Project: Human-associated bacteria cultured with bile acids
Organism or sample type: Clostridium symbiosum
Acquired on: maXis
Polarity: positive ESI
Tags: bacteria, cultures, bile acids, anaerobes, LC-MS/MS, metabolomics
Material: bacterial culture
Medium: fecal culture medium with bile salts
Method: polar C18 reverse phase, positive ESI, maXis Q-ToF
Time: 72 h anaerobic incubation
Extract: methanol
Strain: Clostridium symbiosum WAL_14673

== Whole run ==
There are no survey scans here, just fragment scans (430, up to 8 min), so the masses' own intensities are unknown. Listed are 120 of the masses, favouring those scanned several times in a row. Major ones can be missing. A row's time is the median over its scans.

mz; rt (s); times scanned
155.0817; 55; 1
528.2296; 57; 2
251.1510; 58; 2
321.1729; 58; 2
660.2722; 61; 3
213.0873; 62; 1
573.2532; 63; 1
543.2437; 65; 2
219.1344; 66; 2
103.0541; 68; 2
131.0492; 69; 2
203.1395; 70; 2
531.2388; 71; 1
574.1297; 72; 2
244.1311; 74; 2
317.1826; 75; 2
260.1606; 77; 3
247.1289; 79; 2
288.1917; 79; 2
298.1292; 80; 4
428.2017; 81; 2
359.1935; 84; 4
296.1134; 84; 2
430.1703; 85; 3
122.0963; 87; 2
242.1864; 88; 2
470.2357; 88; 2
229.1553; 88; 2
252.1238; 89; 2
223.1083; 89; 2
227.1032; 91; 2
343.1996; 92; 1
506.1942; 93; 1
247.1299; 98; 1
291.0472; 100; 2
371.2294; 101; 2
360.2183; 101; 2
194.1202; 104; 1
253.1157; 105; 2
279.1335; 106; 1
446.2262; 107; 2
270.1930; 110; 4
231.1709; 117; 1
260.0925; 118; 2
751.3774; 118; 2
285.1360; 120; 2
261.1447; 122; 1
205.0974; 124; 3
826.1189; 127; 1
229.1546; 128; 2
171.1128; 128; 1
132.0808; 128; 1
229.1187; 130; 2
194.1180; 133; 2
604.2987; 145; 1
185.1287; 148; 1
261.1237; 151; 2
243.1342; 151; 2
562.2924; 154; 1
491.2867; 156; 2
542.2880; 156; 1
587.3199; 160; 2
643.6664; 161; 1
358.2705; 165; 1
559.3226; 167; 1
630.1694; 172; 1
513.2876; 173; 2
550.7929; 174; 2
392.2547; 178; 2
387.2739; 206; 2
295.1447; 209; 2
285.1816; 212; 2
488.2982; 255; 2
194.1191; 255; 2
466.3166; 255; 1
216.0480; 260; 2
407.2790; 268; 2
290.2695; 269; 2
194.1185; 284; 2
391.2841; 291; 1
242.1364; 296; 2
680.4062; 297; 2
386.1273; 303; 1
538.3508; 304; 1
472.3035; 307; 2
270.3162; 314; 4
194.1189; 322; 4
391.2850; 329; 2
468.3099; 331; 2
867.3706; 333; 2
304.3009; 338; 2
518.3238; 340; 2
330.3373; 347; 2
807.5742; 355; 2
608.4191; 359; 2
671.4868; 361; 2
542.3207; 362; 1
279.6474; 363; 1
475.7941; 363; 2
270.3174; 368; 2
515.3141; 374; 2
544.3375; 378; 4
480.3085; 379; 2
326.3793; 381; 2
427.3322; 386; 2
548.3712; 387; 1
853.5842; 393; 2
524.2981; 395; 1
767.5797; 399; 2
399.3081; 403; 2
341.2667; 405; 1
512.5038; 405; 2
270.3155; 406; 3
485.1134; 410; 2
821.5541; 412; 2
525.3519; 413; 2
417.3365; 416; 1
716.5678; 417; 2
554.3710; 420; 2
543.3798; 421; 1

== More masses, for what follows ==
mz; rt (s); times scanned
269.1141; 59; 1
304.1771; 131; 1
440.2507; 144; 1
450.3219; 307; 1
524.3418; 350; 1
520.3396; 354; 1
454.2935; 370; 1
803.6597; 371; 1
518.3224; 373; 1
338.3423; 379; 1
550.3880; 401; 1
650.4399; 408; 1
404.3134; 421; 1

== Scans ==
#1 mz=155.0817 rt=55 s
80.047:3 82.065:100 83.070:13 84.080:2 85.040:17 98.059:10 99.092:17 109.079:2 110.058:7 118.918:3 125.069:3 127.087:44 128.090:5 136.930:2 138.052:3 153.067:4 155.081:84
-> [M+H]+ of C7H10N2O2; probably Cyclo-prolylglycine, O=C1NCC(=O)N2CCCC12 or a near isomer.
Fragment ions:
- 82.065 = C5H8N+ (loss of C2H3NO2)
- 85.040 = C3H5N2O+ (loss of C4H6O)
- 98.059 = C5H8NO+ (loss of C2H3NO)
- 99.092 = C5H11N2+ (loss of C2O2)
- 127.087 = C6H11N2O+ (loss of CO)
- 155.081 = C7H11N2O2+ (precursor)

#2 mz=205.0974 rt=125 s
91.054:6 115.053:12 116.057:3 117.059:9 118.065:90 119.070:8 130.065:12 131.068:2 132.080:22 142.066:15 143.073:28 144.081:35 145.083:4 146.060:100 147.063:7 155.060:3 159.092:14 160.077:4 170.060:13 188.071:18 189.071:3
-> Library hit: Tryptophan; C11H12N2O2; [M+H]+; c12ccccc1c(CC(N)C(=O)O)c[nH]2. (Organoheterocyclic compounds / Indoles and derivatives).
Fragment ions:
- 91.054 = C7H7+
- 118.065 = C8H8N+ (loss of C3H5NO2)
- 130.065 = C9H8N+ indolylmethyl (quinolinium)
- 132.080 = C9H10N+ (loss of C2H3NO2)
- 142.066 = C10H8N+ (loss of CH5NO2)
- 143.073 = C10H9N+•
- 144.081 = C10H10N+ (loss of CH3NO2)
- 146.060 = C9H8NO+ (loss of C2H5NO)
- 159.092 = C10H11N2+ tryptophan immonium
- 170.060 = C11H8NO+ (loss of H2O + NH3)
- 188.071 = C11H10NO2+ (loss of NH3)

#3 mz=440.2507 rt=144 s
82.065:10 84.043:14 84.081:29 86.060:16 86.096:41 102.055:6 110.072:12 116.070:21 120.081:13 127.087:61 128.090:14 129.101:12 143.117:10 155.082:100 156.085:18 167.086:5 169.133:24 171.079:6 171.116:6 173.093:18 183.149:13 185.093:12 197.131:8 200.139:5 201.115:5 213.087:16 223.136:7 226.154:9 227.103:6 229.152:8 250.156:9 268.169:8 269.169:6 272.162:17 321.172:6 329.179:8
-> [M+H]+ of C20H33N5O6; a weak lead is CC(C)CC(NC(=O)C1CCCN1C(=O)CN)C(=O)NCC(=O)N1CCCC1C(=O)O or something close to it. Class: Polypeptides.
Fragment ions:
- 82.065 = C5H8N+
- 84.081 = C5H10N+
- 86.060 = C4H8NO+
- 86.096 = C5H12N+
- 102.055 = C4H8NO2+
- 110.072 = C5H8N3+
- 116.070 = C5H10NO2+
- 120.081 = C8H10N+
- 127.087 = C6H11N2O+
- 129.101 = C6H13N2O+
- 143.117 = C7H15N2O+
- 155.082 = C7H11N2O2+
- 167.086 = C13H11+
- 169.133 = C9H17N2O+
- 173.093 = C7H13N2O3+
- 183.149 = C10H19N2O+
- 185.093 = C8H13N2O3+
- 200.139 = C9H18N3O2+
- 213.087 = C9H13N2O4+
- 226.154 = C11H20N3O2+
- 227.103 = C10H15N2O4+
- 250.156 = C13H20N3O2+
- 268.169 = C18H22NO+
- 321.172 = C19H21N4O+
Structure candidates for C20H33N5O6 [M+H]+, most likely first:
- 39% CC(C)CC(NC(=O)C1CCCN1C(=O)CN)C(=O)NCC(=O)N1CCCC1C(=O)O
- 15% CCC(C)C(NC(=O)C1CCCN1C(=O)CN)C(=O)NCC(=O)N1CCCC1C(=O)O
- 46% something else

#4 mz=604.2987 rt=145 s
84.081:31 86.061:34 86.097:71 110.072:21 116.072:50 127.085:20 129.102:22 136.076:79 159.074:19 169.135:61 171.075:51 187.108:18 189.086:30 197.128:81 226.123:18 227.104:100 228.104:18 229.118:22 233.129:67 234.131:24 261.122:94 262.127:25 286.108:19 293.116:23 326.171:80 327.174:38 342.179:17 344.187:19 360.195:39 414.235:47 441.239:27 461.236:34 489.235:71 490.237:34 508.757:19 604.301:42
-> [M+H]+ of C29H41N5O9; probably beta-casochemotide-1, CC(C)C(NC(=O)C1CCCN1C(=O)C(N)Cc1ccc(O)cc1)C(=O)NC(CCC(=O)O)C(=O)N1CCCC1C(=O)O or a near isomer. Class: Polypeptides.
Fragment ions:
- 84.081 = C5H10N+
- 86.097 = C5H12N+
- 129.102 = C6H13N2O+
- 136.076 = C8H10NO+
- 169.135 = C9H17N2O+
- 171.075 = C5H9N5O2+•
- 187.108 = C8H15N2O3+
- 197.128 = C10H17N2O2+
- 226.123 = C15H16NO+
- 227.104 = C13H13N3O+•
- 229.118 = C10H17N2O4+
- 233.129 = C13H17N2O2+
- 326.171 = C15H24N3O5+
- 344.187 = C20H26NO4+
- 360.195 = C24H26NO2+
- 414.235 = C18H32N5O6+
- 441.239 = C25H33N2O5+
- 461.236 = C20H35N3O9+•
- 489.235 = C24H33N4O7+
- 604.301 = C29H42N5O9+ (precursor)

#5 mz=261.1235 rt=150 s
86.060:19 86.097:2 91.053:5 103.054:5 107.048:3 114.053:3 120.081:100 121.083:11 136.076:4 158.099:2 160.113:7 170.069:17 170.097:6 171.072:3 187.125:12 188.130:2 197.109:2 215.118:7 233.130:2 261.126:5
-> [M+H]+ of C14H16N2O3. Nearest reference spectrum cyclo(-L-Phe-D-6-Hyp), c1cccc(CC2NC(=O)C3(O)CCCN3C2=O)c1; the fit is partial, so an isomer is as likely. Alternative with the same formula: cyclo(Phe-4-Hyp) (O=C1NC(Cc2ccccc2)C(=O)N2CC(O)CC12). Belongs to Carboxylic acids and derivatives.
Fragment ions:
- 86.060 = C4H8NO+
- 103.054 = C8H7+
- 120.081 = C8H10N+
- 160.113 = C11H14N+
- 170.097 = C12H12N+ (loss of C2H5NO3)
- 215.118 = C13H15N2O+ (loss of CH2O2)
- 261.126 = C14H17N2O3+ (precursor)

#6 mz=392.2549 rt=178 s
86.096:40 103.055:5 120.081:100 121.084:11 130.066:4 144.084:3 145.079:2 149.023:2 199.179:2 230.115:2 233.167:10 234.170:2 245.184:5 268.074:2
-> [M+H]+ of C21H33N3O4; a weak lead is Phe-Leu-Ile, CCC(C)C(NC(=O)C(CC(C)C)NC(=O)C(N)Cc1ccccc1)C(=O)O or something close to it.
Fragment ions:
- 86.096 = C5H12N+
- 103.055 = C8H7+
- 120.081 = C8H10N+

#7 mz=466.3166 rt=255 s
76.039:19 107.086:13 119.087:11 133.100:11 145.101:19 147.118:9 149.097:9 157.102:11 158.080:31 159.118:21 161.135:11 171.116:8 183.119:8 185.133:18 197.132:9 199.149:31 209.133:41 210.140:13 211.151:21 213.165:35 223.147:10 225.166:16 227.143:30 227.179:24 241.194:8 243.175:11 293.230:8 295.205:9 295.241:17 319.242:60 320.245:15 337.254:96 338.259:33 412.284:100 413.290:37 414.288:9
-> Level 2: glycocholic acid | C26H43NO6 | [M+H]+ | CC(CCC(=O)NCC(=O)O)C1CCC2C3C(O)CC4CC(O)CCC4(C)C3CC(O)C12C. Compound class: Lipids and lipid-like molecules > Steroids and steroid derivatives.
Fragment ions:
- 107.086 = C8H11+
- 145.101 = C11H13+
- 147.118 = C11H15+
- 149.097 = C10H13O+
- 158.080 = C7H12NO3+
- 159.118 = C12H15+
- 171.116 = C13H15+
- 185.133 = C14H17+
- 197.132 = C15H17+
- 199.149 = C15H19+
- 209.133 = C16H17+
- 210.140 = C16H18+•
- 223.147 = C17H19+
- 227.143 = C16H19O+
- 227.179 = C17H23+
- 241.194 = C18H25+
- 243.175 = C17H23O+
- 319.242 = C24H31+
- 337.254 = C24H33O+
- 412.284 = C26H38NO3+ (loss of 3 H2O)

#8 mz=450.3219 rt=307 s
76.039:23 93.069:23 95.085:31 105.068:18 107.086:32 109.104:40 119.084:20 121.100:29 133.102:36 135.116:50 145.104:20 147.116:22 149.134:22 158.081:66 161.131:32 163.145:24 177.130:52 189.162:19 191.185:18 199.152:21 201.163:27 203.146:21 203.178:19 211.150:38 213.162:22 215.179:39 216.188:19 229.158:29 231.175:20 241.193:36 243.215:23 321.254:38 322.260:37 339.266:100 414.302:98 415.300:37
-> Glycoursodeoxycholic acid, CC(CCC(=O)NCC(=O)O)C1CCC2C3C(O)CC4CC(O)CCC4(C)C3CCC12C or a close isomer (C26H43NO5, [M+H]+). Class: Steroids and steroid derivatives.
Fragment ions:
- 76.039 = C2H6NO2+
- 93.069 = C7H9+
- 95.085 = C7H11+
- 107.086 = C8H11+
- 121.100 = C9H13+
- 133.102 = C10H13+
- 135.116 = C10H15+
- 147.116 = C11H15+
- 158.081 = C7H12NO3+
- 201.163 = C15H21+
- 203.178 = C15H23+
- 215.179 = C16H23+
- 216.188 = C16H24+•
- 229.158 = C16H21O+
- 231.175 = C16H23O+
- 322.260 = C16H36NO5+
- 339.266 = C24H35O+
- 414.302 = C26H40NO3+ (loss of 2 H2O)
Structure candidates for C26H43NO5 [M+H]+, most likely first:
- 38% Glycoursodeoxycholic acid, CC(CCC(=O)NCC(=O)O)C1CCC2C3C(O)CC4CC(O)CCC4(C)C3CCC12C
- 6% glycodeoxycholic acid, CC(CCC(=O)NCC(=O)O)C1CCC2C3CCC4CC(O)CCC4(C)C3CC(O)C12C
- 5% Glycohyodeoxycholic acid, CC(CCC(=O)NCC(=O)O)C1CCC2C3CC(O)C4CC(O)CCC4(C)C3CCC12C
- 51% something else

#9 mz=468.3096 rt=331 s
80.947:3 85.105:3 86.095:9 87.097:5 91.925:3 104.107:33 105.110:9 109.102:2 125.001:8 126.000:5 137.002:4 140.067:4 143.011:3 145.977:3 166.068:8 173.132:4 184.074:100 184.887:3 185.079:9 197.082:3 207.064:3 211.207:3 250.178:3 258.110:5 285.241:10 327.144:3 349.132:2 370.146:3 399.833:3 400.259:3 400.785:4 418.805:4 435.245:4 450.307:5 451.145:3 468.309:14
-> LPC 14:0, C22H46NO7P, [M+H]+; lysophosphatidylcholine by its class-specific fragments.
Fragment ions:
- 104.107 = C5H14NO+
- 258.110 = C8H21NO6P+
- 285.241 = C17H33O3+
- 468.309 = C22H47NO7P+ (precursor)

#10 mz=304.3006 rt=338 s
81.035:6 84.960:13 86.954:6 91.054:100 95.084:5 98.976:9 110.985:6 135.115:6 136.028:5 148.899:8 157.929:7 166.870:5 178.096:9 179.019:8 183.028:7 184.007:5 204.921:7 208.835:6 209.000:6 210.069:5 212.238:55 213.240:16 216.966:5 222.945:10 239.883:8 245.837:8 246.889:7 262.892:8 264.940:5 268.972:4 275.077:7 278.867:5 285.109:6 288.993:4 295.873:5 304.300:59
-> [M]+ of C21H38N; a weak lead is Benzododecinium, CCCCCCCCCCCC[N+](C)(C)Cc1ccccc1 or something close to it. Class: Benzene and substituted derivatives.
Fragment ions:
- 91.054 = C7H7+
- 212.238 = C14H30N+ (loss of C7H8)
- 304.300 = C21H38N+ (precursor)

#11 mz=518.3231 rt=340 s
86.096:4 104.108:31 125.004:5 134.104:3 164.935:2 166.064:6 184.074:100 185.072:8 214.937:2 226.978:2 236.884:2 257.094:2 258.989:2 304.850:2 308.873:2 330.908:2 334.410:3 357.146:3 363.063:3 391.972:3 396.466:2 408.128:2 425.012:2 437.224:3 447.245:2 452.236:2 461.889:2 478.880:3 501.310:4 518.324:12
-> lysophosphatidylcholine; LPC 18:3; C26H48NO7P; [M+H]+.
Fragment ions:
- 86.096 = C5H12N+
- 166.064 = C12H8N+
- 184.074 = C5H15NO4P+
- 518.324 = C26H49NO7P+ (precursor)

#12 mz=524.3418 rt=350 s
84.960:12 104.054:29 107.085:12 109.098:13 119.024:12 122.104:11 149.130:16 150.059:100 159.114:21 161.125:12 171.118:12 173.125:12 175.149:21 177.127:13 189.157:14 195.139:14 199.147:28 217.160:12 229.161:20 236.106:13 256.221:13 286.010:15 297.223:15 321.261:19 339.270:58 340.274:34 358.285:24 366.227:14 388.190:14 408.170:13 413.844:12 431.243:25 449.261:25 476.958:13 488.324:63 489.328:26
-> [M+H]+ of C29H49NO5S; a weak lead is Met-DCA, CSCCC(NC(=O)CCC(C)C1CCC2C3CCC4CC(O)CCC4(C)C3CC(O)C12C)C(=O)O or something close to it.

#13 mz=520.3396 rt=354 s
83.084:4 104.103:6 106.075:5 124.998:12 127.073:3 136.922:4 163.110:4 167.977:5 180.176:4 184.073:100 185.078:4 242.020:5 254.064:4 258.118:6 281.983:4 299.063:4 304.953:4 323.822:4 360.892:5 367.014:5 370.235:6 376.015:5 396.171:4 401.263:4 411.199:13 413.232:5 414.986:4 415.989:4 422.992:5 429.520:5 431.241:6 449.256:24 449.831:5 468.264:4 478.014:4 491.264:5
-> Tentatively the lipid LPC 18:2 (C26H50NO7P, [M+H]+).
Fragment ions:
- 184.073 = C5H15NO4P+
- 370.235 = C16H37NO6P+

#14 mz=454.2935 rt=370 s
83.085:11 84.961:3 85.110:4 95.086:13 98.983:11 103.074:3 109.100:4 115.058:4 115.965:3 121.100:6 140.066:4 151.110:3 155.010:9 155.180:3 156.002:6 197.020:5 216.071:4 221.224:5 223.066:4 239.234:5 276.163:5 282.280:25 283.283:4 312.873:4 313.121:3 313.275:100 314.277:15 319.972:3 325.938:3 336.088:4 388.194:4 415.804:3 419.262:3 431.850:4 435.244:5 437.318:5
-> Level 3: LPE 16:0 | C21H44NO7P | [M+H]+. The spectrum gives chain length, not branching or attachment site.
Fragment ions:
- 83.085 = C6H11+
- 95.086 = C7H11+
- 98.983 = H4O4P+
- 121.100 = C9H13+
- 155.010 = C3H8O5P+
- 197.020 = C5H10O6P+
- 282.280 = C18H36NO+
- 313.275 = C19H37O3+

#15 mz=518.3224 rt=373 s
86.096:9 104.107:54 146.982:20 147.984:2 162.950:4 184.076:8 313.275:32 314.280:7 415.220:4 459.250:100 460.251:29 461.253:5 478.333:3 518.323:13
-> [M+Na]+ of C24H50NO7P. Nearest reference: LPC 16:0; the fit is partial.
Fragment ions:
- 86.096 = C5H12N+
- 104.107 = C5H14NO+
- 146.982 = C2H5NaO4P+
- 313.275 = C19H37O3+
- 415.220 = C19H37NaO6P+
- 459.250 = C21H41NaO7P+ (loss of C3H9N)
- 518.323 = C24H50NNaO7P+ (precursor)

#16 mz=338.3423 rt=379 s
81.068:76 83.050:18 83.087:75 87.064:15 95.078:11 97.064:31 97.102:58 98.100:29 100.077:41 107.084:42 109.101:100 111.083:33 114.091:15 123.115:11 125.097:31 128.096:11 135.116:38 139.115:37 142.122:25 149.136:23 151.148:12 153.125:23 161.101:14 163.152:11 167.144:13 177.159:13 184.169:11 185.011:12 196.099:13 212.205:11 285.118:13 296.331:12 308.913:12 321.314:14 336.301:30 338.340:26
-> Tentatively the lipid FA 22:1 amide (C22H43NO, [M+H]+).

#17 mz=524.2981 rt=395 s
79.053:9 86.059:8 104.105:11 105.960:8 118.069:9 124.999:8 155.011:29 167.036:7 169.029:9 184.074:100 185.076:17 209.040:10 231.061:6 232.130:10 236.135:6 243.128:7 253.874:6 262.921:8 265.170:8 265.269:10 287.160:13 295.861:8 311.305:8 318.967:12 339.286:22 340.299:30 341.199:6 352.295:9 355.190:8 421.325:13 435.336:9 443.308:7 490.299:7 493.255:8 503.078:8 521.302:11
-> Tentatively the lipid LPS 18:1 (C24H46NO9P, [M+H]+).
Fragment ions:
- 124.999 = C2H6O4P+
- 155.011 = C3H8O5P+
- 184.074 = C5H15NO4P+
- 287.160 = C11H28O6P+
- 493.255 = C23H42O9P+ (loss of CH5N)

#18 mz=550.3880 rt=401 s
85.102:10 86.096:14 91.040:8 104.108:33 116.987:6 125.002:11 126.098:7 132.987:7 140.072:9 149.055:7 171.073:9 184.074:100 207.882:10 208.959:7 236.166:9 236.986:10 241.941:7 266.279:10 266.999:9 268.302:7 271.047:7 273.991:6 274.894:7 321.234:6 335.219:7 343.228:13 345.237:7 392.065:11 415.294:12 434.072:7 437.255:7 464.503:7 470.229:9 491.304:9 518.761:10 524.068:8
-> Fragments are those of a lysophosphatidylcholine. Mass fits LPC 20:1, C28H56NO7P, as [M+H]+. The chain is known only by its carbons and double bonds.
Fragment ions:
- 85.102 = C6H13+
- 86.096 = C5H12N+
- 104.108 = C5H14NO+
- 184.074 = C5H15NO4P+

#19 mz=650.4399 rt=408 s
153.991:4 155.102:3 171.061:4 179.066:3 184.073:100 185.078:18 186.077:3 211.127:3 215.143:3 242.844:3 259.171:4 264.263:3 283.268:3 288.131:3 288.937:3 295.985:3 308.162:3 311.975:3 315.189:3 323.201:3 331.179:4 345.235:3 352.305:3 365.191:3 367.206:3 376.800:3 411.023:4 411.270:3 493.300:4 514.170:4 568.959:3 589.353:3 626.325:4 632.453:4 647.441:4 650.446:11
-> Likely the lipid PC 25:1;O (C33H64NO9P, [M+H]+).
Fragment ions:
- 153.991 = C2H5NO5P+
- 184.073 = C5H15NO4P+
- 650.446 = C33H65NO9P+ (precursor)

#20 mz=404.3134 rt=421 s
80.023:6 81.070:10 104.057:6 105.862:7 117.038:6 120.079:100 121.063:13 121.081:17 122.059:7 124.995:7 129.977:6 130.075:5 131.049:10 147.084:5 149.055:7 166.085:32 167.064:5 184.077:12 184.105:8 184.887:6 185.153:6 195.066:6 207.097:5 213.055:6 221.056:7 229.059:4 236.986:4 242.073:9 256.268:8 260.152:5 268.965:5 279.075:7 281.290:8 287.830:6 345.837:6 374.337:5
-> [M+H]+ of C25H41NO3; a weak lead is Phe-C16:0, CCCCCCCCCCCCCCCC(=O)NC(Cc1ccccc1)C(=O)O or something close to it. A better scan would help confirm this.
Fragment ions:
- 81.070 = C6H9+
- 131.049 = C9H7O+
- 184.077 = C12H10NO+
- 185.153 = C11H21O2+
Structure candidates for C25H41NO3 [M+H]+, most likely first:
- 46% Phe-C16:0, CCCCCCCCCCCCCCCC(=O)NC(Cc1ccccc1)C(=O)O
- 54% something else

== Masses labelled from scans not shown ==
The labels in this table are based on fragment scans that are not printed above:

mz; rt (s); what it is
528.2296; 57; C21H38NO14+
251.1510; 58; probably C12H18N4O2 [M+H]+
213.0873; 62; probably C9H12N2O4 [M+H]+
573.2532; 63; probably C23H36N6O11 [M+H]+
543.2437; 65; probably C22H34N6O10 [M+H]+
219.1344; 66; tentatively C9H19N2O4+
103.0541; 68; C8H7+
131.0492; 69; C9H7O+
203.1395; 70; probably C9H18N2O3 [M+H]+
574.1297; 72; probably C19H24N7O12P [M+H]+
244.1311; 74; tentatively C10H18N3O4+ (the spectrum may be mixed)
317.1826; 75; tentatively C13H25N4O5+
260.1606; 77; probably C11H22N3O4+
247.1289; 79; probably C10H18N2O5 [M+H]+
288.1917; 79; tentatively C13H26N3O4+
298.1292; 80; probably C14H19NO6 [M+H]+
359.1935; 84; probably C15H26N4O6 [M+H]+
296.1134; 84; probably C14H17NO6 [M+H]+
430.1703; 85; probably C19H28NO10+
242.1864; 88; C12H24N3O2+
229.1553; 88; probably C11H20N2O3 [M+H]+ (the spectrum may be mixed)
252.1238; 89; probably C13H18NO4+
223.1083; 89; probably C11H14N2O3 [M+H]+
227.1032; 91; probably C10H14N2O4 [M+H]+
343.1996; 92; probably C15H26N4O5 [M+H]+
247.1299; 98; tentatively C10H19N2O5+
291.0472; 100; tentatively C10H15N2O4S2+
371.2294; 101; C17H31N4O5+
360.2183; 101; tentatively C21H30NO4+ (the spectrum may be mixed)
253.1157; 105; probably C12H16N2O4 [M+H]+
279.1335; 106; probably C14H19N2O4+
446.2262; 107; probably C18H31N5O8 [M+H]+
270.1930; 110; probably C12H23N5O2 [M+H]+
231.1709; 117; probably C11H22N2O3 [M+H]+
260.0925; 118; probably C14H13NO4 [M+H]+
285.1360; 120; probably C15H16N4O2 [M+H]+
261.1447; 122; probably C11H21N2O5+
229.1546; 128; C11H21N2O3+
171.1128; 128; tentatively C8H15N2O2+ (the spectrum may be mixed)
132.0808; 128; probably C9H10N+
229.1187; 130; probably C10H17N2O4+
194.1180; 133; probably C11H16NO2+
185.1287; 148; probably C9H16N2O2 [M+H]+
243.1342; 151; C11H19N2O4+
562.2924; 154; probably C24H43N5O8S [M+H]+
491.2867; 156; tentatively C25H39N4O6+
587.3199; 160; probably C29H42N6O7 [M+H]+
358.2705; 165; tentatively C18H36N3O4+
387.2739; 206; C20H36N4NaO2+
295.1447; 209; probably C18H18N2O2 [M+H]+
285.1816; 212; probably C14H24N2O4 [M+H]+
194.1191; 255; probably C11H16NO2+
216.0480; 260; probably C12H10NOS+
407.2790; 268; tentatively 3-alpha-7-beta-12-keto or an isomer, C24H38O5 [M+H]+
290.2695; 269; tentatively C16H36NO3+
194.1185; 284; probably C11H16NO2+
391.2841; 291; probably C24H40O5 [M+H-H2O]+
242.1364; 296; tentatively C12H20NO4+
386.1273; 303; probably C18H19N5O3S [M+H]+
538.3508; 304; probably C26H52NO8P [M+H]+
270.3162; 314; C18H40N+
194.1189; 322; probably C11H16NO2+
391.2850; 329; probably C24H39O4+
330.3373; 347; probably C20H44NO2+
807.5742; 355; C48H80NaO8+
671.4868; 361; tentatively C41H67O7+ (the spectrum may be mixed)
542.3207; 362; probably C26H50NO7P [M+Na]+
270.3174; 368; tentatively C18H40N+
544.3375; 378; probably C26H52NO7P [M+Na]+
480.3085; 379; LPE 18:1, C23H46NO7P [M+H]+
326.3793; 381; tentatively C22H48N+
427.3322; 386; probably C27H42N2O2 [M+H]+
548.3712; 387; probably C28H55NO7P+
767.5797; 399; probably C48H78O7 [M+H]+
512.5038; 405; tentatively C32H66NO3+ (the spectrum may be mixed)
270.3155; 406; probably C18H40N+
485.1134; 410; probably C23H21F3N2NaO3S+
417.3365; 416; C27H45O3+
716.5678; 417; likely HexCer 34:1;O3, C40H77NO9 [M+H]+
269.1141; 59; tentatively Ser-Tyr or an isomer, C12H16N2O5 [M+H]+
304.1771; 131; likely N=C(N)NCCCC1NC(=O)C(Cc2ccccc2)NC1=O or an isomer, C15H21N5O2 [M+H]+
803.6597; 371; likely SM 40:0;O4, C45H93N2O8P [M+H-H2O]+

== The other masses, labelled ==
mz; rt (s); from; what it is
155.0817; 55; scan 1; likely Cyclo-prolylglycine or an isomer, C7H10N2O2 [M+H]+
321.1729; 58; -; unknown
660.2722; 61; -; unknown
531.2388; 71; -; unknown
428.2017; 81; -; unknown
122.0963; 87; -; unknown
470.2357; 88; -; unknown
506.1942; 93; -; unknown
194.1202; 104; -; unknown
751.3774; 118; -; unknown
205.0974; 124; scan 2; putatively Tryptophan, C11H12N2O2 [M+H]+
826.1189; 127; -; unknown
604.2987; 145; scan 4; likely beta-casochemotide-1 or an isomer, C29H41N5O9 [M+H]+
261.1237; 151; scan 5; tentatively cyclo(-L-Phe-D-6-Hyp) or an isomer, C14H16N2O3 [M+H]+
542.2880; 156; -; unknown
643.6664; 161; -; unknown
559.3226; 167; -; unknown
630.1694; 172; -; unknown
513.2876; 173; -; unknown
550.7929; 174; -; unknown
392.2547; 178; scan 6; tentatively Phe-Leu-Ile or an isomer, C21H33N3O4 [M+H]+
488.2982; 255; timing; probably [M+Na]+ of the molecule that gives 466.3166 (putatively glycocholic acid)
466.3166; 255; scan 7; putatively glycocholic acid, C26H43NO6 [M+H]+
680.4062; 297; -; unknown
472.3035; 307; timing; probably [M+Na]+ of the molecule that gives 450.3219 (Glycoursodeoxycholic acid or an isomer)
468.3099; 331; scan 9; LPC 14:0, C22H46NO7P [M+H]+
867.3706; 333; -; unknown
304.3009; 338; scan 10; tentatively Benzododecinium or an isomer, C21H38N [M]+, usually a lab contaminant
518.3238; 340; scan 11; LPC 18:3, C26H48NO7P [M+H]+
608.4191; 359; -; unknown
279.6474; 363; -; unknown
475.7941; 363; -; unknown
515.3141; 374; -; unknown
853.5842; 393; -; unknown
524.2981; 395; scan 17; tentatively LPS 18:1, C24H46NO9P [M+H]+
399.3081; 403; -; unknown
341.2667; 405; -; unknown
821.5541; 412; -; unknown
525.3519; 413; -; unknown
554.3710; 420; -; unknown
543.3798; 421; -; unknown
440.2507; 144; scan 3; tentatively CC(C)CC(NC(=O)C1CCCN1C(=O)CN)C(=O)NCC(=O)N1CCCC1C(=O)O or an isomer, C20H33N5O6 [M+H]+
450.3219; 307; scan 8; Glycoursodeoxycholic acid or an isomer, C26H43NO5 [M+H]+
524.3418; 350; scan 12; tentatively Met-DCA or an isomer, C29H49NO5S [M+H]+
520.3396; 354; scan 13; tentatively LPC 18:2, C26H50NO7P [M+H]+
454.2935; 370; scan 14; LPE 16:0, C21H44NO7P [M+H]+
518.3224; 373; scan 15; tentatively LPC 16:0 or an isomer, C24H50NO7P [M+Na]+
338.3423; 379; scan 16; tentatively FA 22:1 amide, C22H43NO [M+H]+, usually a lab contaminant
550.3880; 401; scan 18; LPC 20:1, C28H56NO7P [M+H]+
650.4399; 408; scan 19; likely PC 25:1;O, C33H64NO9P [M+H]+
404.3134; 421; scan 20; tentatively Phe-C16:0 or an isomer, C25H41NO3 [M+H]+

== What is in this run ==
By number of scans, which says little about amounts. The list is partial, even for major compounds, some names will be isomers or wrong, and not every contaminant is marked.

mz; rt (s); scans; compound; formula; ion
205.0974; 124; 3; putatively Tryptophan; C11H12N2O2; [M+H]+
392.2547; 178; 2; tentatively Phe-Leu-Ile or an isomer; C21H33N3O4; [M+H]+
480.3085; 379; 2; LPE 18:1; C23H46NO7P; [M+H]+
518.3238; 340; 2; LPC 18:3; C26H48NO7P; [M+H]+
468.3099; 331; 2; LPC 14:0; C22H46NO7P; [M+H]+
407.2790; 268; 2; tentatively 3-alpha-7-beta-12-keto or an isomer; C24H38O5; [M+H]+
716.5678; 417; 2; likely HexCer 34:1;O3; C40H77NO9; [M+H]+
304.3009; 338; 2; tentatively Benzododecinium or an isomer, usually a lab contaminant; C21H38N; [M]+
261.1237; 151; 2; tentatively cyclo(-L-Phe-D-6-Hyp) or an isomer; C14H16N2O3; [M+H]+
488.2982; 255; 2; putatively glycocholic acid; C26H43NO6; probably [M+Na]+
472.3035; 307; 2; Glycoursodeoxycholic acid or an isomer; C26H43NO5; probably [M+Na]+
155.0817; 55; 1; likely Cyclo-prolylglycine or an isomer; C7H10N2O2; [M+H]+
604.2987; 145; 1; likely beta-casochemotide-1 or an isomer; C29H41N5O9; [M+H]+
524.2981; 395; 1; tentatively LPS 18:1; C24H46NO9P; [M+H]+
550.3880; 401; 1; LPC 20:1; C28H56NO7P; [M+H]+
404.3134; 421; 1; tentatively Phe-C16:0 or an isomer; C25H41NO3; [M+H]+
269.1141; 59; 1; tentatively Ser-Tyr or an isomer; C12H16N2O5; [M+H]+
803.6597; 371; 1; likely SM 40:0;O4; C45H93N2O8P; [M+H-H2O]+
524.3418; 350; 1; tentatively Met-DCA or an isomer; C29H49NO5S; [M+H]+
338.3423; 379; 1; tentatively FA 22:1 amide, usually a lab contaminant; C22H43NO; [M+H]+
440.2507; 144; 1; tentatively CC(C)CC(NC(=O)C1CCCN1C(=O)CN)C(=O)NCC(=O)N1CCCC1C(=O)O or an isomer; C20H33N5O6; [M+H]+
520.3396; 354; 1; tentatively LPC 18:2; C26H50NO7P; [M+H]+
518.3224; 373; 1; tentatively LPC 16:0 or an isomer; C24H50NO7P; [M+Na]+
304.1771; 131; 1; likely N=C(N)NCCCC1NC(=O)C(Cc2ccccc2)NC1=O or an isomer; C15H21N5O2; [M+H]+
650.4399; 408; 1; likely PC 25:1;O; C33H64NO9P; [M+H]+
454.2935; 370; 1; LPE 16:0; C21H44NO7P; [M+H]+